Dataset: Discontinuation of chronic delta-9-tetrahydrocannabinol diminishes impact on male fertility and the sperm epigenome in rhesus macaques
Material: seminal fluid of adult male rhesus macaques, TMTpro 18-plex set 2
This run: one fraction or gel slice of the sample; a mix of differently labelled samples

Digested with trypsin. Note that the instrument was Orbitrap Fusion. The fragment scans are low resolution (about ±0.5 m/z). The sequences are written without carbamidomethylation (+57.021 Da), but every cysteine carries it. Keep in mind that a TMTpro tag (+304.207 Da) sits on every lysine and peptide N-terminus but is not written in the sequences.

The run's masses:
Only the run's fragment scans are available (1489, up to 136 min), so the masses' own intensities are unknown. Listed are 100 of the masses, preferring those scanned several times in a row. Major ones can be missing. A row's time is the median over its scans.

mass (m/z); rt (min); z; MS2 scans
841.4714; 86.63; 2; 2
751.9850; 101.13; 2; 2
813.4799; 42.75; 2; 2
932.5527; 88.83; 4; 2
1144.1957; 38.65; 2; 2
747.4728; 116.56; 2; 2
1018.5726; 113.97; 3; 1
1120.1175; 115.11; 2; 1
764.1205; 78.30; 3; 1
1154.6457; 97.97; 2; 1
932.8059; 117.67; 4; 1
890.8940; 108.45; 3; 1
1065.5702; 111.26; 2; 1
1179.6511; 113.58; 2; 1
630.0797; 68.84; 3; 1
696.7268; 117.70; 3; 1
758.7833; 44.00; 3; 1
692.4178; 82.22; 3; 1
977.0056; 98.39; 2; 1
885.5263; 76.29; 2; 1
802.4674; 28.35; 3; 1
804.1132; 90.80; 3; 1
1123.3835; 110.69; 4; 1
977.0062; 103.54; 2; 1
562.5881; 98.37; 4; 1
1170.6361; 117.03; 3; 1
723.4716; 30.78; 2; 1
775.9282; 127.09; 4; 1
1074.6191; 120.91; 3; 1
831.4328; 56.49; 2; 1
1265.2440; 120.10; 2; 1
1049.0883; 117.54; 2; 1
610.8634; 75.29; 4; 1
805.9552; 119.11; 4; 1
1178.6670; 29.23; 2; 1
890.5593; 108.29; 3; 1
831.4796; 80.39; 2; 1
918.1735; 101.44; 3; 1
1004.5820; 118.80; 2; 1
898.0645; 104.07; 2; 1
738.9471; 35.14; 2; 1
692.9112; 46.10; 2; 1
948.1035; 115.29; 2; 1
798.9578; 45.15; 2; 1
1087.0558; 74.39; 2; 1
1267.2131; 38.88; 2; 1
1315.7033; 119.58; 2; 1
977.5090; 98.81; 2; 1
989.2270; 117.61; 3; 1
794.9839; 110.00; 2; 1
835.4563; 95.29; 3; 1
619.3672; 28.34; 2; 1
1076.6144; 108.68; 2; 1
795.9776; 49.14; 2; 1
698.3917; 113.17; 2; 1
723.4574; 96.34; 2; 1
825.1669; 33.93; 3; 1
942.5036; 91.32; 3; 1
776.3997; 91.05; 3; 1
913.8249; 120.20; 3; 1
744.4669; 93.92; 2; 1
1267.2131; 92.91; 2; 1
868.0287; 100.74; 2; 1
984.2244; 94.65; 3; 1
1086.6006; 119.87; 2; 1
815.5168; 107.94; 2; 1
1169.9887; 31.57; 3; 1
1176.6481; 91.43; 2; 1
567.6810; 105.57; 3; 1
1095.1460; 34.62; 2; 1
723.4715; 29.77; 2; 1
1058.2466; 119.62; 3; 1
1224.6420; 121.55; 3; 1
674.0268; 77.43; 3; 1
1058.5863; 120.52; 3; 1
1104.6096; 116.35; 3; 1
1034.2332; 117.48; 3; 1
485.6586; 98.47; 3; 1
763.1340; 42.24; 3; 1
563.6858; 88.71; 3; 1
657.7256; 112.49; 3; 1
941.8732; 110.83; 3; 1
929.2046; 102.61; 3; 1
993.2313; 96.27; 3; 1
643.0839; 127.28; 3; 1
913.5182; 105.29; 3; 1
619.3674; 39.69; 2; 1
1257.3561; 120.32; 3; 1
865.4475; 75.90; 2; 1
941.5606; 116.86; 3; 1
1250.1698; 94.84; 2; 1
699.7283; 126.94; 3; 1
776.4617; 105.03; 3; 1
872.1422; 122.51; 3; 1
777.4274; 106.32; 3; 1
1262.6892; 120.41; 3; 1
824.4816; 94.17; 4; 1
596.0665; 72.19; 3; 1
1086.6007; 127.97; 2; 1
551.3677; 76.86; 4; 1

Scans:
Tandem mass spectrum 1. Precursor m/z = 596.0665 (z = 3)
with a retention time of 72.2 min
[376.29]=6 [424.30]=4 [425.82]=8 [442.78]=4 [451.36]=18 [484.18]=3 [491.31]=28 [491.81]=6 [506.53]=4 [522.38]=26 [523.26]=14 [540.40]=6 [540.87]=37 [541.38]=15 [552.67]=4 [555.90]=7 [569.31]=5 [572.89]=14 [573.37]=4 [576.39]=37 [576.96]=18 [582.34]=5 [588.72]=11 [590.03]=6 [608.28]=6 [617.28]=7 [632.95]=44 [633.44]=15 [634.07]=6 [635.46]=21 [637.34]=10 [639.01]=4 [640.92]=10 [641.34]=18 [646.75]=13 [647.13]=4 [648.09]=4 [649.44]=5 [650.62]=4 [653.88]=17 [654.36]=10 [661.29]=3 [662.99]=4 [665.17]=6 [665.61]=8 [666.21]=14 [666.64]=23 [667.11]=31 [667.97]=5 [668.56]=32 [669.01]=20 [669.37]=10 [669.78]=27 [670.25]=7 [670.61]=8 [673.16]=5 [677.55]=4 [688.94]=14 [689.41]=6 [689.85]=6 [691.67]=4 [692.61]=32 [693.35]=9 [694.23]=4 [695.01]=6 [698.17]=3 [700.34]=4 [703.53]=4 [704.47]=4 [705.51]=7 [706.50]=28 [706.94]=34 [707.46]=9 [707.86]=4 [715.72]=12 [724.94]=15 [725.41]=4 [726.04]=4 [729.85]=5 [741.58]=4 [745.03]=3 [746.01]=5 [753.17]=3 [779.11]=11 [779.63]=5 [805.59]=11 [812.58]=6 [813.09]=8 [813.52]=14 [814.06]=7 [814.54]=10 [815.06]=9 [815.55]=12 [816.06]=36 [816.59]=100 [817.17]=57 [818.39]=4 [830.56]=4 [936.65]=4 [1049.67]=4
ID: KLMVALAK (0.99)
Protein: Annexin (ANXA2, F7H0C7)
Fragment annotation: 451.36: y1; 522.38: y2; 635.46: y3; 706.50: y4; 805.59: y5; 936.65: y6; 1049.67: y7; 491.31: b3++; 540.87: b4++; 576.39: b5++; 632.95: b6++; 668.56: b7++

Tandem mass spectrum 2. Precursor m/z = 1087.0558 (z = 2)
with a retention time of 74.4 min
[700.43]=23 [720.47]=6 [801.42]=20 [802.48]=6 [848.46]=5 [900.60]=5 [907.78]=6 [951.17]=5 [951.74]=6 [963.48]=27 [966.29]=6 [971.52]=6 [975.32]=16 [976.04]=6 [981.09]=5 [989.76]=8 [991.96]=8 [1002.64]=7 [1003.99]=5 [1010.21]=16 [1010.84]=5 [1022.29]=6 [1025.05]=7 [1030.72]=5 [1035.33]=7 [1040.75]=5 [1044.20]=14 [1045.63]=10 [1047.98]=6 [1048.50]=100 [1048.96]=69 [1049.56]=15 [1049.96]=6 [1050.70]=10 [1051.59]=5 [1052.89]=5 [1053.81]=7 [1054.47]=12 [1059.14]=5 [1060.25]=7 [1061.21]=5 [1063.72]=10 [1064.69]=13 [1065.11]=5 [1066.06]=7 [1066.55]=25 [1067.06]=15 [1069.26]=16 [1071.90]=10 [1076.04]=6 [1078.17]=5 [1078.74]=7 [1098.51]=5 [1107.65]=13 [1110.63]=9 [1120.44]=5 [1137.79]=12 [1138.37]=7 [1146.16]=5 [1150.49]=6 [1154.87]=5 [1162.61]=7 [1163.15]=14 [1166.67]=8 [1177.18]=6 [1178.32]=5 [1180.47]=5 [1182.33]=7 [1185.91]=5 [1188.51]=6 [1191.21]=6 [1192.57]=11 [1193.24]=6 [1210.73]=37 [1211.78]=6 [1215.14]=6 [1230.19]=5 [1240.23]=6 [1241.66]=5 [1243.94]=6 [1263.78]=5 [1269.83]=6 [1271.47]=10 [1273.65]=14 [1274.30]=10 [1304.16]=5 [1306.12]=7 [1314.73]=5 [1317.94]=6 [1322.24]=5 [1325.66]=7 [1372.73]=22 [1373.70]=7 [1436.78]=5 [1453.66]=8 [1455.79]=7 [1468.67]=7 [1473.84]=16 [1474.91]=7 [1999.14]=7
ID: GTQEQDFYVTPETVVR (0.99)
Protein: Serpin family A member 5 (SERPINA5, A0A5F8AF89)
Fragment annotation: 700.43: y6; 801.42: y7; 900.60: y8; 1063.72: y9; 1210.73: y10; 1325.66: y11; 720.47: b4; 848.46: b5; 963.48: b6; 1110.63: b7; 1273.65: b8; 1372.73: b9; 1473.84: b10; 1999.14: b15; 1045.63: y9-H2O; 1436.78: y12-NH3; 1455.79: b10-H2O; 802.48: y7 13C; 1211.78: y10 13C; 1373.70: b9 13C; 1474.91: b10 13C

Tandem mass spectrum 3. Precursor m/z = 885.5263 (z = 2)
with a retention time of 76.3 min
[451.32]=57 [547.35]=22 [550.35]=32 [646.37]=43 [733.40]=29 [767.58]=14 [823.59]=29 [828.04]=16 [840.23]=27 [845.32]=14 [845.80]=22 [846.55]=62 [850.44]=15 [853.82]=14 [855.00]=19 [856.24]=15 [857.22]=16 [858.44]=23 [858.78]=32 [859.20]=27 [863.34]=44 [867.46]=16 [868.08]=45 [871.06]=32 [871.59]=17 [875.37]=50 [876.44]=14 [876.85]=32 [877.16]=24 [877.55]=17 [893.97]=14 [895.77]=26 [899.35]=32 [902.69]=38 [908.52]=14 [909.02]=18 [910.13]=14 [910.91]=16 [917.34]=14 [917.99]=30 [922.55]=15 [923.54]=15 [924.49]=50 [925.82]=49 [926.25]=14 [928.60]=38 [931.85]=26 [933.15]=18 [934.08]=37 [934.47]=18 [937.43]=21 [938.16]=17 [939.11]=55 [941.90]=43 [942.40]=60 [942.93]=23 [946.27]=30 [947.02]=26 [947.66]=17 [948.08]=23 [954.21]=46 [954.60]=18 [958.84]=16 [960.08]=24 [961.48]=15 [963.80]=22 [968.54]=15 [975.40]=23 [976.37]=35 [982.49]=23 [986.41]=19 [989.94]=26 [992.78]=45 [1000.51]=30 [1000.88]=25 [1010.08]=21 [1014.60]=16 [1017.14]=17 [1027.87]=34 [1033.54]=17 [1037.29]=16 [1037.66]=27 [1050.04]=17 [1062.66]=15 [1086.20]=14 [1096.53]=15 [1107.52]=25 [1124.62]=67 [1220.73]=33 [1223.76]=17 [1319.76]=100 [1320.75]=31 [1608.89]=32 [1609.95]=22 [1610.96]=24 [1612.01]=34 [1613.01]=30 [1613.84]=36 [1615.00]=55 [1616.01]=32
ID: NQVSLTCLVK (0.99)
Protein: Ig-like domain-containing protein (F7HL06)
Fragment annotation: 451.32: y1; 550.35: y2; 823.59: y4; 924.49: y5; 1037.66: y6; 1124.62: y7; 1223.76: y8; 547.35: b2; 646.37: b3; 733.40: b4; 846.55: b5; 947.66: b6; 1107.52: b7; 1220.73: b8; 1319.76: b9; 876.85: prec-H2O++; 1320.75: b9 13C

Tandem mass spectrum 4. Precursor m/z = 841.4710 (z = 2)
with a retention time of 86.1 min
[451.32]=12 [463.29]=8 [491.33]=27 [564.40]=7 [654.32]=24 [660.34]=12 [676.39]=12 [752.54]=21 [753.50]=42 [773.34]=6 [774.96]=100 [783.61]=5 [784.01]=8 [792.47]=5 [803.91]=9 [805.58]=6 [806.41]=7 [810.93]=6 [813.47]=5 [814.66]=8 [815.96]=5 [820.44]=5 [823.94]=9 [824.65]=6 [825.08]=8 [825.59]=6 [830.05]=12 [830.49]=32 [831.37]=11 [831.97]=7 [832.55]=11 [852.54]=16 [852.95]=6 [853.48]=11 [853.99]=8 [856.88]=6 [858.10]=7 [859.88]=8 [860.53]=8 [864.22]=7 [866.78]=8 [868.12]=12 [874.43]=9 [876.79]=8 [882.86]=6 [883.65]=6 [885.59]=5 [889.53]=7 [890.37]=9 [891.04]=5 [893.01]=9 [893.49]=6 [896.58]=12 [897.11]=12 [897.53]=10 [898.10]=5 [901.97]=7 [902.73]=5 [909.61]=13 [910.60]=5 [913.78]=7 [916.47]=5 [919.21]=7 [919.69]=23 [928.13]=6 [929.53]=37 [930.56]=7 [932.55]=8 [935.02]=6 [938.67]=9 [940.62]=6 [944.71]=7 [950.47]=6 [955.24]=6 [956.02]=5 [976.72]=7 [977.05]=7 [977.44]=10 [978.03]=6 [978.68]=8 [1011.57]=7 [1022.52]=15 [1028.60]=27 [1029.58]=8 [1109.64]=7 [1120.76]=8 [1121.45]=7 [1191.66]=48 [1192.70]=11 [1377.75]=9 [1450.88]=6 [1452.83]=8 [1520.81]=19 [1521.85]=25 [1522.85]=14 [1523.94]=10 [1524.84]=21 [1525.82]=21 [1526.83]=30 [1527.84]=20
ID: WYVVGLSGNAVGR (0.99)
Protein: Lipocalin 2 (LCN2, H9H4D4)
Fragment annotation: 660.34: y7; 830.49: y9; 929.53: y10; 1028.60: y11; 1191.66: y12; 491.33: b1; 654.32: b2; 753.50: b3; 852.54: b4; 909.61: b5; 1022.52: b6; 1109.64: b7; 1450.88: b11; 813.47: y9-NH3; 1011.57: y11-NH3; 463.29: a1; 831.37: y9 13C; 910.60: b5 13C; 930.56: y10 13C; 1029.58: y11 13C; 1192.70: y12 13C

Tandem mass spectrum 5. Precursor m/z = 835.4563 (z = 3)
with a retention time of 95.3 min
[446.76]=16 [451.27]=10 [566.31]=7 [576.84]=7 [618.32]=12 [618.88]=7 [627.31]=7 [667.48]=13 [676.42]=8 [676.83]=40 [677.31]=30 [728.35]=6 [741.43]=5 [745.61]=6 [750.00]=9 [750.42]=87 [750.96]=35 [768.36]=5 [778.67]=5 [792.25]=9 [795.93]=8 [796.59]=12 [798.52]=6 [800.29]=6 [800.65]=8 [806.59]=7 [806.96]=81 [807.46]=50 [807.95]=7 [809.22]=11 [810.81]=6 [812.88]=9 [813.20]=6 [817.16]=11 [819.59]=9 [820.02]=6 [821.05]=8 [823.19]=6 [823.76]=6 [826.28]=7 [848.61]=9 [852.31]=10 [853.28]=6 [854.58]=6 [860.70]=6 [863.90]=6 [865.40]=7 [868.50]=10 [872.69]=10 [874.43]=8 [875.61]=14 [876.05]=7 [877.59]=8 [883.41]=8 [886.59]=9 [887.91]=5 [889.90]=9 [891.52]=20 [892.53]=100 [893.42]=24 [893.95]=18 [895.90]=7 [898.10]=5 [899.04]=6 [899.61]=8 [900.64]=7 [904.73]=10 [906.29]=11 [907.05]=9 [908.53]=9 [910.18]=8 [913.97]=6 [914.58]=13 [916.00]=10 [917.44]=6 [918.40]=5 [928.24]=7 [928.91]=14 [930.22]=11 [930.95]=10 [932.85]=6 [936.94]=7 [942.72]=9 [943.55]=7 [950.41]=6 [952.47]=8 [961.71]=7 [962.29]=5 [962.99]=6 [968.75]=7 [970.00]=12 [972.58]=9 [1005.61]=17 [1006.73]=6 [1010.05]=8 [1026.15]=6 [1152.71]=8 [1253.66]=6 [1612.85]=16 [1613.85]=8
ID: AQGFTEDSIVFLPQTDK (0.99)
Protein: Prostaglandin-H2 D-isomerase (PTGDS, F7EEW0)
Fragment annotation: 451.27: y1; 566.31: y2; 667.48: y3; 892.53: y5; 446.76: y5++; 1005.61: y6; 1152.71: y7; 576.84: y7++; 848.61: y12++; 899.04: y13++; 972.58: y14++; 1253.66: b9; 627.31: b9++; 676.83: b10++; 750.42: b11++; 1612.85: b12; 806.96: b12++; 970.00: b15++; 618.32: b9-H2O++; 741.43: b11-H2O++; 893.42: y5 13C; 1006.73: y6 13C; 1613.85: b12 13C

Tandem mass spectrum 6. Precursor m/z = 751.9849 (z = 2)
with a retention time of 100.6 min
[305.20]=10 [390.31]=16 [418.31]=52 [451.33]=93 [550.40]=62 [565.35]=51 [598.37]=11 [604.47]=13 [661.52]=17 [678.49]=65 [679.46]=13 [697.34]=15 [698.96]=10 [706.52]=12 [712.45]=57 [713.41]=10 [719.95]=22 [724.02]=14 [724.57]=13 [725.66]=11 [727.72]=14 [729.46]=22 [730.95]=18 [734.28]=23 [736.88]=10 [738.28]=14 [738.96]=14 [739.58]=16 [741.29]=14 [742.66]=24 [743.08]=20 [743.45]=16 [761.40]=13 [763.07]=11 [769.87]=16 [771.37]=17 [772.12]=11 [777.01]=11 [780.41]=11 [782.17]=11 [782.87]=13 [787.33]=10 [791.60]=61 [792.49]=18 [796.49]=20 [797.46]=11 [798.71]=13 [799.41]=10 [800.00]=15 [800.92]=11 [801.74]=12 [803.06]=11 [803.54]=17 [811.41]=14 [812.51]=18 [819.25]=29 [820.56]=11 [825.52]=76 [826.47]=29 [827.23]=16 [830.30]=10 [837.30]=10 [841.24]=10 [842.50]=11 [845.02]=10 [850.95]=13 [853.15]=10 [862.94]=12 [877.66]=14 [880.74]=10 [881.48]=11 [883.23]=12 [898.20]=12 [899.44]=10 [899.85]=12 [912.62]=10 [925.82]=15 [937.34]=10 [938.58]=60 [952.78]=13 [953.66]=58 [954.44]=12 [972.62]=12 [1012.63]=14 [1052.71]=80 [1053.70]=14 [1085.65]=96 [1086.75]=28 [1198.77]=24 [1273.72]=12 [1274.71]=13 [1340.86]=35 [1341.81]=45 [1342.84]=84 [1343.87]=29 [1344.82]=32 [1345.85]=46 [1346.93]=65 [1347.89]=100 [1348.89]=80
ID: LFFLQVK (0.99)
Protein: Ezrin (EZR, F6QSQ3)
Fragment annotation: 451.33: y1; 550.40: y2; 678.49: y3; 791.60: y4; 938.58: y5; 1085.65: y6; 418.31: b1; 565.35: b2; 712.45: b3; 825.52: b4; 953.66: b5; 1052.71: b6; 390.31: a1; 743.08: prec-H2O++; 679.46: y3 13C; 713.41: b3 13C; 792.49: y4 13C; 826.47: b4 13C; 1053.70: b6 13C; 1086.75: y6 13C

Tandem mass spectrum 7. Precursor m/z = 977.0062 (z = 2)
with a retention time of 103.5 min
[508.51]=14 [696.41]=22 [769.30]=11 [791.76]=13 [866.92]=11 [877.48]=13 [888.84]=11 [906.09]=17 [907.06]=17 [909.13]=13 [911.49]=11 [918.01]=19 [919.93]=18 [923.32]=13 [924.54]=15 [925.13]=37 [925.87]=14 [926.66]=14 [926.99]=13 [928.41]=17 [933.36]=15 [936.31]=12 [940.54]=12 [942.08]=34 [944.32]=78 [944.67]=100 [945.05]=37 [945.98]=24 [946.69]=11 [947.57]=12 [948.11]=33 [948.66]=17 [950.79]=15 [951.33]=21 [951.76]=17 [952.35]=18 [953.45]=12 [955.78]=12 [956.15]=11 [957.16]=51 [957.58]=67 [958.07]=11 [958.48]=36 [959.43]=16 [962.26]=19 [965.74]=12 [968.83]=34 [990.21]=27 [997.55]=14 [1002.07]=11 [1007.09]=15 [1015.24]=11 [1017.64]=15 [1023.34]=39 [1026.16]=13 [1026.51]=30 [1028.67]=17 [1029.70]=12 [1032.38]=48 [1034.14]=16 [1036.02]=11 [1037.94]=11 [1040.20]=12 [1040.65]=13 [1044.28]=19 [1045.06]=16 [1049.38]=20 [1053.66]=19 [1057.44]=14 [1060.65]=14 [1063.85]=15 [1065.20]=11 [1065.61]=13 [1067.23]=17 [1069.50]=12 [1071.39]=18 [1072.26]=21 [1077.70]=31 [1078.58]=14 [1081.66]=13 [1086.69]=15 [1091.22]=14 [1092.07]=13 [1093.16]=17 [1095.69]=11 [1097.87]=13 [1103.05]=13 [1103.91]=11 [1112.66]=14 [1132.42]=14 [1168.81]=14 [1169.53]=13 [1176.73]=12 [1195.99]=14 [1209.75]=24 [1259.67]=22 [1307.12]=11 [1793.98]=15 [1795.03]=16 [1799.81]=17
ID: FMLCAGSWMGGK (0.90)
Protein: Prostate-specific antigen (KLK3, P33619)
Fragment annotation: 508.51: y2; 1026.51: y7; 1071.39: b7; 696.41: y4 or b3; 968.83: prec-NH3++

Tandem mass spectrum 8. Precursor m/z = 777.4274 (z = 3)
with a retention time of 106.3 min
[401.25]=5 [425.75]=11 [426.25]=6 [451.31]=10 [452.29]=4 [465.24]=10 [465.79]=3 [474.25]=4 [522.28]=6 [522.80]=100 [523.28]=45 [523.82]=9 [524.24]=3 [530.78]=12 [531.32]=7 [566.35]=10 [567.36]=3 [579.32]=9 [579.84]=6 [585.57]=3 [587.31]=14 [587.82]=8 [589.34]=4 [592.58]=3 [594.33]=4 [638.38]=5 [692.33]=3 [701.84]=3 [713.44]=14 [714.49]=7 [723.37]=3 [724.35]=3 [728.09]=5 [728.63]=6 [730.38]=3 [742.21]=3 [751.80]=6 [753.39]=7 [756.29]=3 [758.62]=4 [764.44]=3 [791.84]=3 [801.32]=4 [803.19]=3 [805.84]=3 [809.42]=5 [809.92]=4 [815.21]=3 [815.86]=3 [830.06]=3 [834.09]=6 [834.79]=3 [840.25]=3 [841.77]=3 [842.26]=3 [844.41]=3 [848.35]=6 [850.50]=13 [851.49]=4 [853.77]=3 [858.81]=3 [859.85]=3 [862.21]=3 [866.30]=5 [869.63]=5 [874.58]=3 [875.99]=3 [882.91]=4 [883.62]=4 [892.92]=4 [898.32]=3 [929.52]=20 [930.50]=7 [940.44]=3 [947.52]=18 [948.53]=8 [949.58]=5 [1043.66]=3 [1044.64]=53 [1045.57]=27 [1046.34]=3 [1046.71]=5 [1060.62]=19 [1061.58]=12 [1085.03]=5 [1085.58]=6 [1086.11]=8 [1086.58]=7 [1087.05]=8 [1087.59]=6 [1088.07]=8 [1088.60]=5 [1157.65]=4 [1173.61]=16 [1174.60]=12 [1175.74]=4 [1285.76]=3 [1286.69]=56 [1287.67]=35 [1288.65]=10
ID: FWYQMILPPHFDK (0.99)
Protein: Dipeptidyl peptidase 4 (DPP4, F6VRB0)
Fragment annotation: 451.31: y1; 566.35: y2; 713.44: y3; 850.50: y4; 425.75: y4++; 947.52: y5; 1044.64: y6; 522.80: y6++; 1157.65: y7; 579.32: y7++; 638.38: b2; 929.52: b4; 1060.62: b5; 530.78: b5++; 1173.61: b6; 587.31: b6++; 1286.69: b7; 465.24: b4++ or y5-H2O++; 567.36: y2 13C; 714.49: y3 13C; 851.49: y4 13C; 948.53: y5 13C; 1045.57: y6 13C; 1061.58: b5 13C; 1174.60: b6 13C; 1287.67: b7 13C

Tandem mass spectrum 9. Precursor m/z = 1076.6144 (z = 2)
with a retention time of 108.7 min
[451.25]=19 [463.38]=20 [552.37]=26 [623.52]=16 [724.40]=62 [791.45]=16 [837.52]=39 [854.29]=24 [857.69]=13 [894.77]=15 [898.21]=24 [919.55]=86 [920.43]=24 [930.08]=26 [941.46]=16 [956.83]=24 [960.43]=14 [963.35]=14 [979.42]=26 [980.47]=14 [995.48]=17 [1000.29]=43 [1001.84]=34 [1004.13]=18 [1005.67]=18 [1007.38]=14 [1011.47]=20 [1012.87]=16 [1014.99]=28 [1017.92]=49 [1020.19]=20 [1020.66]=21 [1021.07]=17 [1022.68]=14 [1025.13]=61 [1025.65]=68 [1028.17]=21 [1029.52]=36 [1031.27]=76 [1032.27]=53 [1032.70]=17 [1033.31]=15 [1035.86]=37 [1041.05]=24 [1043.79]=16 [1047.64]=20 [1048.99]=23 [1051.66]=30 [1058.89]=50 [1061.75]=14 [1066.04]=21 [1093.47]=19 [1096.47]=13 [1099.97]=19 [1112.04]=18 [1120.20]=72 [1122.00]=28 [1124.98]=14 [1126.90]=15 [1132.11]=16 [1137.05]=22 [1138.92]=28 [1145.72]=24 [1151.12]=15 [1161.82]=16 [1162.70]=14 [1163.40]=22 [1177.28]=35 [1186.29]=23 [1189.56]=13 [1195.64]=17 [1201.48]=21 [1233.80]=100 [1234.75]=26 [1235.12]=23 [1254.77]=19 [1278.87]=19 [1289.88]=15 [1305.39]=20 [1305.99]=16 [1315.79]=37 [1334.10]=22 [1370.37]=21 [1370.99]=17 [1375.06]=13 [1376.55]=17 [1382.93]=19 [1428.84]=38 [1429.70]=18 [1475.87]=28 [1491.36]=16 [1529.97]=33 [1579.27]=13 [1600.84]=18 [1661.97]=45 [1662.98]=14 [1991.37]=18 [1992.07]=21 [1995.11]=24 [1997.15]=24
ID: WWGGQPLWITATK (0.99)
Protein: Autotaxin (ENPP2, F6YGP1)
Fragment annotation: 451.25: y1; 552.37: y2; 623.52: y3; 724.40: y4; 837.52: y5; 1233.80: y8; 1475.87: y11; 1661.97: y12; 791.45: b4; 919.55: b5; 1315.79: b8; 1428.84: b9; 1529.97: b10; 1600.84: b11; 1005.67: y6-H2O; 463.38: a1; 920.43: b5 13C; 1234.75: y8 13C; 1429.70: b9 13C; 1662.98: y12 13C

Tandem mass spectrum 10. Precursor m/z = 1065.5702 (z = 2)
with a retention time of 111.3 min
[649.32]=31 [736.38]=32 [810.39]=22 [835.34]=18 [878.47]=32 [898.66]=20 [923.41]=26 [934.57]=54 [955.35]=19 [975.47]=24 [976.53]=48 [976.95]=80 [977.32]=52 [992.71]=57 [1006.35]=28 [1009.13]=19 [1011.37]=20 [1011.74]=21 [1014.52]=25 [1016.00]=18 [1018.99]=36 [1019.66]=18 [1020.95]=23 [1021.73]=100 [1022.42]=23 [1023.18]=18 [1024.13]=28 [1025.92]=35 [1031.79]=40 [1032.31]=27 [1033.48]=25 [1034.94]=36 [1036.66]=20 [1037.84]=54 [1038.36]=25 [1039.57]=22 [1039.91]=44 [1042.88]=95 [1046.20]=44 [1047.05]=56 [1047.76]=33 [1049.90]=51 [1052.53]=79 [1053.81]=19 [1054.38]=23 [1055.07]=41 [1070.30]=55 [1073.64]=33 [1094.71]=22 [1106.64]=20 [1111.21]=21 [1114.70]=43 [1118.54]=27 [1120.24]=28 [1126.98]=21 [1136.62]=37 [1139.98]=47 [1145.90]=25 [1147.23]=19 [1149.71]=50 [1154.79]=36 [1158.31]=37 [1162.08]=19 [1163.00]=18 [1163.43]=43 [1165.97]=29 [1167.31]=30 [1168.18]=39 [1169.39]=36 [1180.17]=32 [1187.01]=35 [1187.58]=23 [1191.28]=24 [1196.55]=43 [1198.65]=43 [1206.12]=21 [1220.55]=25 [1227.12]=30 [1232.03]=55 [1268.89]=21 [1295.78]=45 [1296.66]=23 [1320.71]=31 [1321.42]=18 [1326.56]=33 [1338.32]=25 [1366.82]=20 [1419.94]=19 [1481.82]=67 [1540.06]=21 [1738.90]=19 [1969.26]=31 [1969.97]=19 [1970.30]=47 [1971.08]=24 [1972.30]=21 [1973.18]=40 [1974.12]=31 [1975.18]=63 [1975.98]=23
ID: SGTVSVVCLLNNFYPR (0.85)
Protein: IGKC*02 (IGKC, A0AA48P8U3)
Fragment annotation: 810.39: y6; 923.41: y7; 1036.66: y8; 1196.55: y9; 1295.78: y10; 1481.82: y12; 1738.90: y15; 649.32: b4; 736.38: b5; 835.34: b6; 934.57: b7; 1094.71: b8; 1320.71: b10; 1019.66: y8-NH3; 1296.66: y10 13C

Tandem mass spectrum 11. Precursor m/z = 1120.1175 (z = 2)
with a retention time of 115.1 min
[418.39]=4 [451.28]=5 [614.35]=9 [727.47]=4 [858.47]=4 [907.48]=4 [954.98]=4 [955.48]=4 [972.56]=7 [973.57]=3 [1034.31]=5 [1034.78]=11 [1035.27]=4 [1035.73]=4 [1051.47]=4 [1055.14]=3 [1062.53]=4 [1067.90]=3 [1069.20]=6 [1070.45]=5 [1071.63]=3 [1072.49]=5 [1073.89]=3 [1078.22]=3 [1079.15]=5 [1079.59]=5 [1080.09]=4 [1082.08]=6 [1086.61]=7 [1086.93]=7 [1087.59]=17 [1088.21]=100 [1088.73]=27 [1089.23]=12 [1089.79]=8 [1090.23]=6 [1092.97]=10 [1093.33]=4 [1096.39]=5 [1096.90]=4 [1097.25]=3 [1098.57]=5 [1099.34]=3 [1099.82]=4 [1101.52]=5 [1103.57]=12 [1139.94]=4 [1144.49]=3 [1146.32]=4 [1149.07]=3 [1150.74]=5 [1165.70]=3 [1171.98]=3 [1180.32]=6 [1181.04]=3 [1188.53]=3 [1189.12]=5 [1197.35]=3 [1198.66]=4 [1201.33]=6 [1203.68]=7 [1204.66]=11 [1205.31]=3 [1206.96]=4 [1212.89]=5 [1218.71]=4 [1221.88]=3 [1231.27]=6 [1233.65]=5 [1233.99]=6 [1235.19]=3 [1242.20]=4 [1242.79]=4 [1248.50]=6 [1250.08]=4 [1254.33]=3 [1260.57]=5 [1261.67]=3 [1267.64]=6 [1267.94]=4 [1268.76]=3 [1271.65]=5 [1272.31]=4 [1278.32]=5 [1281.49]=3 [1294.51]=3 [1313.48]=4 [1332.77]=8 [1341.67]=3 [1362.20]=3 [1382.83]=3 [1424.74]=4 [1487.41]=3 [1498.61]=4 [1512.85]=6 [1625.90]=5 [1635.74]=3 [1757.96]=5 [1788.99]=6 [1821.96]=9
ID: IWGM(ox)VNFVNMIYK (0.90)
Protein: ADAM metallopeptidase domain 7 (ADAM7, A0A5K1VF20)
Fragment annotation: 451.28: y1; 614.35: y2; 727.47: y3; 858.47: y4; 972.56: y5; 1218.71: y7; 1332.77: y8; 1821.96: y12; 418.39: b1; 907.48: b5; 1267.64: b8; 1512.85: b10; 1625.90: b11; 1788.99: b12; 973.57: y5 13C

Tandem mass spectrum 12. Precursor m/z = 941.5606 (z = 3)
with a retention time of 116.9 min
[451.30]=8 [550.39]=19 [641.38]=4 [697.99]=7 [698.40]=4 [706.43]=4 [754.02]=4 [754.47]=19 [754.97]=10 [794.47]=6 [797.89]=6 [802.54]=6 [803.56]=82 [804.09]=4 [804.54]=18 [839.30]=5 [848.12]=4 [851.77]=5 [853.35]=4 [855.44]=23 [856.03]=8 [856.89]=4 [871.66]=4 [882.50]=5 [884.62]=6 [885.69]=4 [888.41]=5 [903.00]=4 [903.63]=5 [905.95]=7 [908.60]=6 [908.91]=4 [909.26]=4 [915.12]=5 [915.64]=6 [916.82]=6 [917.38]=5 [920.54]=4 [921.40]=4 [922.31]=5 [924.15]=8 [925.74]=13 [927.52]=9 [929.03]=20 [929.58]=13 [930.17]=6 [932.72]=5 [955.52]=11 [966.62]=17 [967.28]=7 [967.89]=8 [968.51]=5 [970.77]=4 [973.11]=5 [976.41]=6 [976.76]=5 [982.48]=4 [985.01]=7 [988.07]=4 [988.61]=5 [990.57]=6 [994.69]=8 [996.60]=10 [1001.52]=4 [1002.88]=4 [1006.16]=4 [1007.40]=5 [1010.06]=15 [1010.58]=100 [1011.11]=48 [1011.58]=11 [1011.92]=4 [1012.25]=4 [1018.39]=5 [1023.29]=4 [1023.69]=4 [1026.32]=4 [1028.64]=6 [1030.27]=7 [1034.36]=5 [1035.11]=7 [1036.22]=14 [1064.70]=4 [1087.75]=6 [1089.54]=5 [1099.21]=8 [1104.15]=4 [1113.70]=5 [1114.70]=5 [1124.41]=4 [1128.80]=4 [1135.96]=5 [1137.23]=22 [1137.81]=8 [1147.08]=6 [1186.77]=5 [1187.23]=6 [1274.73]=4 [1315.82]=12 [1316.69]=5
ID: KATLVCLISDFYPGVVK (0.99)
Protein: Ig-like domain-containing protein (F7GMK4)
Fragment annotation: 451.30: y1; 550.39: y2; 803.56: y5; 966.62: y6; 1113.70: y7; 1315.82: y9; 754.47: b8++; 855.44: b10++; 929.03: b11++; 1010.58: b12++; 1137.23: b15++; 1114.70: y7 13C; 1316.69: y9 13C

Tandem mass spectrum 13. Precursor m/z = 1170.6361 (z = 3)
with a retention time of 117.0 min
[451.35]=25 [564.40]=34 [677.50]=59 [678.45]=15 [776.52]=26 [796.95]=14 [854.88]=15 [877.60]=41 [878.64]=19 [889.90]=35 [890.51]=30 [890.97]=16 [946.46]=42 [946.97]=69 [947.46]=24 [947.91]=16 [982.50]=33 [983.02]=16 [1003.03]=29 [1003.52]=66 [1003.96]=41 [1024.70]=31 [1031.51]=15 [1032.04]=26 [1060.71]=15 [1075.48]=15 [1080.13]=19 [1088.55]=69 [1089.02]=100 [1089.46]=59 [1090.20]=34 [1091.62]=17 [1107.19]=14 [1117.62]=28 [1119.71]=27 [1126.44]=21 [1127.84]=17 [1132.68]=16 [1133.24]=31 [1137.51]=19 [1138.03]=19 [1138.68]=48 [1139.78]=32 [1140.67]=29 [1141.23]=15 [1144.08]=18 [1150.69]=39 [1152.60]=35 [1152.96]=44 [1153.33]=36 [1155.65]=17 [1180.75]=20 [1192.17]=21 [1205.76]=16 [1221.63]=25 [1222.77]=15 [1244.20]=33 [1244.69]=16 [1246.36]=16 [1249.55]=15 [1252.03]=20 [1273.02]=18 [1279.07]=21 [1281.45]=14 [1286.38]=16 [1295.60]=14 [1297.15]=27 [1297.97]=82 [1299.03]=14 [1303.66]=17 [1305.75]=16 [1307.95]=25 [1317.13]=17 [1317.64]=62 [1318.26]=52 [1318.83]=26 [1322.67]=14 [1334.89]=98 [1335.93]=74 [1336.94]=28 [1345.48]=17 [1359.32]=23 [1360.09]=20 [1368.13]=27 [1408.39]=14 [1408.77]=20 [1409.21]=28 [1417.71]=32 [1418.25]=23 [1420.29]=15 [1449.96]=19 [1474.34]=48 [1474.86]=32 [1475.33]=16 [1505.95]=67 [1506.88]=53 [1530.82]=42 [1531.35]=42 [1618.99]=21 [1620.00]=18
ID: ENFLHMSVQSDDALLGNPVNFTVILK (0.99)
Protein: Protein-glutamine gamma-glutamyltransferase 4 (TGM4, A0A5F8AHV0)
Fragment annotation: 451.35: y1; 564.40: y2; 677.50: y3; 776.52: y4; 877.60: y5; 1024.70: y6; 1138.68: y7; 1334.89: y9; 1505.95: y11; 1618.99: y12; 1060.71: y17++; 796.95: b11++; 889.90: b13++; 946.46: b14++; 1003.03: b15++; 1031.51: b16++; 1089.02: b17++; 1317.64: b21++; 1417.71: b23++; 1244.69: b8-H2O; 1408.39: y23++ or b23-H2O++; 678.45: y3 13C; 878.64: y5 13C; 1139.78: y7 13C; 1335.93: y9 13C; 1506.88: y11 13C; 1620.00: y12 13C

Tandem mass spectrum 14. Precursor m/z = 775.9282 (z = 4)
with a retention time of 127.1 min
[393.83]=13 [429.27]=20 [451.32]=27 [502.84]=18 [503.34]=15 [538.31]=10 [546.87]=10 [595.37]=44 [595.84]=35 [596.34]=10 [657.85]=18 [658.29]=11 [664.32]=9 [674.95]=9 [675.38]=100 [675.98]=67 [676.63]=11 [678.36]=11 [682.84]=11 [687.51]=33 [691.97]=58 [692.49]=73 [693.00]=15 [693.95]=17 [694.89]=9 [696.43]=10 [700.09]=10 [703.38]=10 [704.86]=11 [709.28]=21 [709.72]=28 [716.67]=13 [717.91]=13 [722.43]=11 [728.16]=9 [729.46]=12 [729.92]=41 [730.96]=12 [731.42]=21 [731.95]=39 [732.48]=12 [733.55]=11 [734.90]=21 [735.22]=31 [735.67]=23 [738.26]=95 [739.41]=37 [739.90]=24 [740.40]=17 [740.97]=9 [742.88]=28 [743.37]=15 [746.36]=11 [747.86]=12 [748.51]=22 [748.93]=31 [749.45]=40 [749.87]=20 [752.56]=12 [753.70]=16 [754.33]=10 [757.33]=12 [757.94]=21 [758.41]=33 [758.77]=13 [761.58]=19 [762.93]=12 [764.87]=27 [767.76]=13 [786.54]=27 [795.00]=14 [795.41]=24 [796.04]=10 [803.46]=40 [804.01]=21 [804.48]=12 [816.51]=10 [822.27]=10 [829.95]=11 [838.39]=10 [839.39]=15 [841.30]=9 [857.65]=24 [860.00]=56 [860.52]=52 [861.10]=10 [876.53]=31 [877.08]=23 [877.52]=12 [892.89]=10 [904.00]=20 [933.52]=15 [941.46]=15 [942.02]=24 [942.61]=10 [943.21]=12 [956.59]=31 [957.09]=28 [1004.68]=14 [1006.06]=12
ID: GLVLVAFSQYLQQCPFEEHVK (0.99)
Protein: Albumin (ALB, Q28522)
Fragment annotation: 451.32: y1; 816.51: y4; 595.37: y7++; 675.38: y8++; 803.46: y10++; 860.00: y11++; 941.46: y12++; 786.54: b5; 857.65: b6; 1004.68: b7; 691.97: b10++; 748.51: b11++; 956.59: b14++; 687.51: y3 or b4; 876.53: b13++ or y19+++

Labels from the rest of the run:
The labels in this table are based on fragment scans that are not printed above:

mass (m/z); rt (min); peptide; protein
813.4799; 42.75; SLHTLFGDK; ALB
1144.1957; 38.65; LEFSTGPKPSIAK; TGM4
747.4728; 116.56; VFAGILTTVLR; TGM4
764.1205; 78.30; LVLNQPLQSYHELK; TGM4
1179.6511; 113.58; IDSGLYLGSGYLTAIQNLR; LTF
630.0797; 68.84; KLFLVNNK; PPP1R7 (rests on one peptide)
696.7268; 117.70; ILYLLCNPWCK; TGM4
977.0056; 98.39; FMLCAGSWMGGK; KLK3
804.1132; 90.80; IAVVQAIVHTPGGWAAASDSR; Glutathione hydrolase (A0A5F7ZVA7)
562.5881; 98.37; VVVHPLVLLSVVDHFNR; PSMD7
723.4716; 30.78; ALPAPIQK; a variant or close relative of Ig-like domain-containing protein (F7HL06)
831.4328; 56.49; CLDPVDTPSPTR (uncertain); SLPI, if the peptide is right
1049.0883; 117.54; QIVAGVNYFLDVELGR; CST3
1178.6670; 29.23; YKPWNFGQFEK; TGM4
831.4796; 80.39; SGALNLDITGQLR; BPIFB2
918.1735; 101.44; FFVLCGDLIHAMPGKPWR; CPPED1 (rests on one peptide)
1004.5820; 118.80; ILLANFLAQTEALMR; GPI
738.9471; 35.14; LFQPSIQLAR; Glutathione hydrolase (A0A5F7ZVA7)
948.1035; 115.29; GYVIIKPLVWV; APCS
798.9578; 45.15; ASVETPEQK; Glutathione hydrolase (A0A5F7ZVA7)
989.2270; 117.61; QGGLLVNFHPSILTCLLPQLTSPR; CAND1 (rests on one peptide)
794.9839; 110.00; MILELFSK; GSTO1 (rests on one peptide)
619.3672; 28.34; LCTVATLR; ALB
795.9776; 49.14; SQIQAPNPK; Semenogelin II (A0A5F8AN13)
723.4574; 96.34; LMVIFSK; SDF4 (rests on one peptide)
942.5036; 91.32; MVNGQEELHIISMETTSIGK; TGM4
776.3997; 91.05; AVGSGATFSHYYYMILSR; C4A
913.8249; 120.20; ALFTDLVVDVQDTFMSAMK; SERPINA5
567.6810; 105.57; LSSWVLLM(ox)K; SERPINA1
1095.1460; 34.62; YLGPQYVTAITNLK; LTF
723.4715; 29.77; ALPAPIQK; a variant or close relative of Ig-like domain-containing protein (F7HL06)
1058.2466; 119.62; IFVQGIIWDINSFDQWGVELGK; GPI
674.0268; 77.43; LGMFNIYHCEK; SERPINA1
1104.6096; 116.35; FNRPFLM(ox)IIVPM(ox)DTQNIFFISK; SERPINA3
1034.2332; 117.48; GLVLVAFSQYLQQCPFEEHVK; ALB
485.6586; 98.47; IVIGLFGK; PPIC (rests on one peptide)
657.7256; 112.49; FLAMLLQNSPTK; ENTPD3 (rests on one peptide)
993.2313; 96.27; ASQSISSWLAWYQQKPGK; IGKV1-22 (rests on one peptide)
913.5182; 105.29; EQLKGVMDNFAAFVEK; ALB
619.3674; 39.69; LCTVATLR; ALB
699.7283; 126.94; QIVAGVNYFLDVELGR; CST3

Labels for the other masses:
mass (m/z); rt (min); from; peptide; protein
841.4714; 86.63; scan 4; WYVVGLSGNAVGR; LCN2
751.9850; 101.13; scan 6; LFFLQVK; EZR
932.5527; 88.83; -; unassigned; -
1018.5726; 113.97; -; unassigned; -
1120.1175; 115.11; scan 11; IWGM(ox)VNFVNMIYK; ADAM7
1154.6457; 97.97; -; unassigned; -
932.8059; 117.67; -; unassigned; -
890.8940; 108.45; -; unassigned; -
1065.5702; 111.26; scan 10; SGTVSVVCLLNNFYPR; IGKC
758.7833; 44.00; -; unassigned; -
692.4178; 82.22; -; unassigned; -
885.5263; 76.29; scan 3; NQVSLTCLVK; Ig-like domain-containing protein (F7HL06)
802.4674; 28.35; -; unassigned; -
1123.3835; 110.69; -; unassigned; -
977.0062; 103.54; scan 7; FMLCAGSWMGGK; KLK3
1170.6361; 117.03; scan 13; ENFLHMSVQSDDALLGNPVNFTVILK; TGM4
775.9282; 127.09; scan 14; GLVLVAFSQYLQQCPFEEHVK; ALB
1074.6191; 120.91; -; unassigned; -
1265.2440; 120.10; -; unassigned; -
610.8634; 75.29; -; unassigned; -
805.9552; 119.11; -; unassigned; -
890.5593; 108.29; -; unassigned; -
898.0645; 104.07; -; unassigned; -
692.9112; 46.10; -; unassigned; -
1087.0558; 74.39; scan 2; GTQEQDFYVTPETVVR; SERPINA5
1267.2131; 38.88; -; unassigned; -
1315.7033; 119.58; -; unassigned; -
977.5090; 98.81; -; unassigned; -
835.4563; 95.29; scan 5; AQGFTEDSIVFLPQTDK; PTGDS
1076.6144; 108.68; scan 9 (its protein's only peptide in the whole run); WWGGQPLWITATK; ENPP2 (rests on one peptide)
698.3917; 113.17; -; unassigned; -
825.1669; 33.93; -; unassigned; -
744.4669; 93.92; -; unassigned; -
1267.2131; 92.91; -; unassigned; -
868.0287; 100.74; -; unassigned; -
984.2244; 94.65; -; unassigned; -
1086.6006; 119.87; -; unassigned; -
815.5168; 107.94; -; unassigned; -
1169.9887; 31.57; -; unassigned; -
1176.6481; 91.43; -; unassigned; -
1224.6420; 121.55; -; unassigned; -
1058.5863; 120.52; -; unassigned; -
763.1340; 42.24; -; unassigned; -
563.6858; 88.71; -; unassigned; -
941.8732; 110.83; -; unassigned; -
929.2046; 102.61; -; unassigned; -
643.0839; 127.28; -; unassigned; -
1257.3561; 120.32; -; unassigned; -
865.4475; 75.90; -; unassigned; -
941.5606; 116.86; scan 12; KATLVCLISDFYPGVVK; Ig-like domain-containing protein (F7GMK4)
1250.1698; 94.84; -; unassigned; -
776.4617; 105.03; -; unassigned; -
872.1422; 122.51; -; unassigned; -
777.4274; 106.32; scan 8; FWYQMILPPHFDK; DPP4
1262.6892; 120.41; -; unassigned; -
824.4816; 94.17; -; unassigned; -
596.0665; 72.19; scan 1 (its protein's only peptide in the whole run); KLMVALAK; ANXA2 (rests on one peptide)
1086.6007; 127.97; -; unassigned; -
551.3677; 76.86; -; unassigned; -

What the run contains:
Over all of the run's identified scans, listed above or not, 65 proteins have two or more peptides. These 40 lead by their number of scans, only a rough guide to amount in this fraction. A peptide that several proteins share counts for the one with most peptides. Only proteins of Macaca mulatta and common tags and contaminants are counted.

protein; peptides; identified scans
Protein-glutamine gamma-glutamyltransferase 4 (TGM4, A0A5F8AHV0); 35; 168
Serpin family A member 5 (SERPINA5, A0A5F8AF89); 16; 103
Albumin (ALB, Q28522); 28; 98
acid phosphatase (ACP3, F7FVP6); 7; 35
Cystatin-C (CST3, O19092); 5; 33
Alpha-1-antitrypsin (SERPINA1, F6U0C8); 10; 31
Plasma protease C1 inhibitor (SERPING1, F7F4G6); 10; 28
Ig-like domain-containing protein (F7HL06); 8; 28
Lipocalin 2 (LCN2, H9H4D4); 11; 21
Carboxylic ester hydrolase (CES5A, F7AIM4); 6; 18
Semenogelin II (A0A5F8AN13); 11; 12
Glutathione hydrolase (LOC700936, A0A5F7ZVA7); 7; 12
Serpin family A member 3 (SERPINA3, F6SL92); 7; 11
Lactotransferrin (LTF, F7BYZ5); 6; 11
Hemopexin (EGK_06541, G7NE15); 2; 11
Complement C3 (C3, H9EXI6); 6; 10
Beta-hexosaminidase (HEXB, A0A5F7ZGX4); 6; 10
Ig-like domain-containing protein (F7GMK4); 4; 9
NPC intracellular cholesterol transporter 2 (NPC2, I0FNJ1); 4; 7
aldose reductase (EGK_14153, A0A8J8XER5); 3; 7
Dipeptidyl peptidase 4 (DPP4, F6VRB0); 2; 6
Lymphocyte cytosolic protein 1 (LCP1, F7HQU5); 4; 5
Glucose-6-phosphate isomerase (GPI, A0A1D5Q5F5); 3; 5
Serpin family F member 2 (SERPINF2, F7BTD3); 3; 5
Phosphoglycerate kinase (PGK2, F7H0D2); 3; 5
Sialate O-acetylesterase (EGK_07044, G7NCV8); 4; 4
Clusterin (CLU, A0A5F7ZJ02); 3; 4
Prostate-specific antigen (KLK3, P33619); 2; 4
Keratin, type II cytoskeletal 2 epidermal (KRT2, P35908, Homo sapiens), a common contaminant; 2; 4
Lactoperoxidase (LPO, F7BAC5); 2; 4
Ezrin (EZR, F6QSQ3); 2; 4
Sulfhydryl oxidase (QSOX1, H9YYW9); 3; 3
Dipeptidyl peptidase 2 (DPP7, A0A5F7ZIN4); 3; 3
Annexin (ANXA5, A0A1D5Q264); 3; 3
Pentraxin family member (APCS, F7H1V9); 3; 3
Phosphatidylethanolamine binding protein 4 (PEBP4, F6S0N0); 3; 3
Prostaglandin-H2 D-isomerase (PTGDS, F7EEW0); 3; 3
IGKV1-18*01 (IGKV1-18, A0AA48SG75); 3; 3
Angiotensin-converting enzyme (ACE, A0A1D5R9B8); 2; 3
WAP four-disulfide core domain protein 5 (SLPI, A0A5F7ZQ54); 2; 3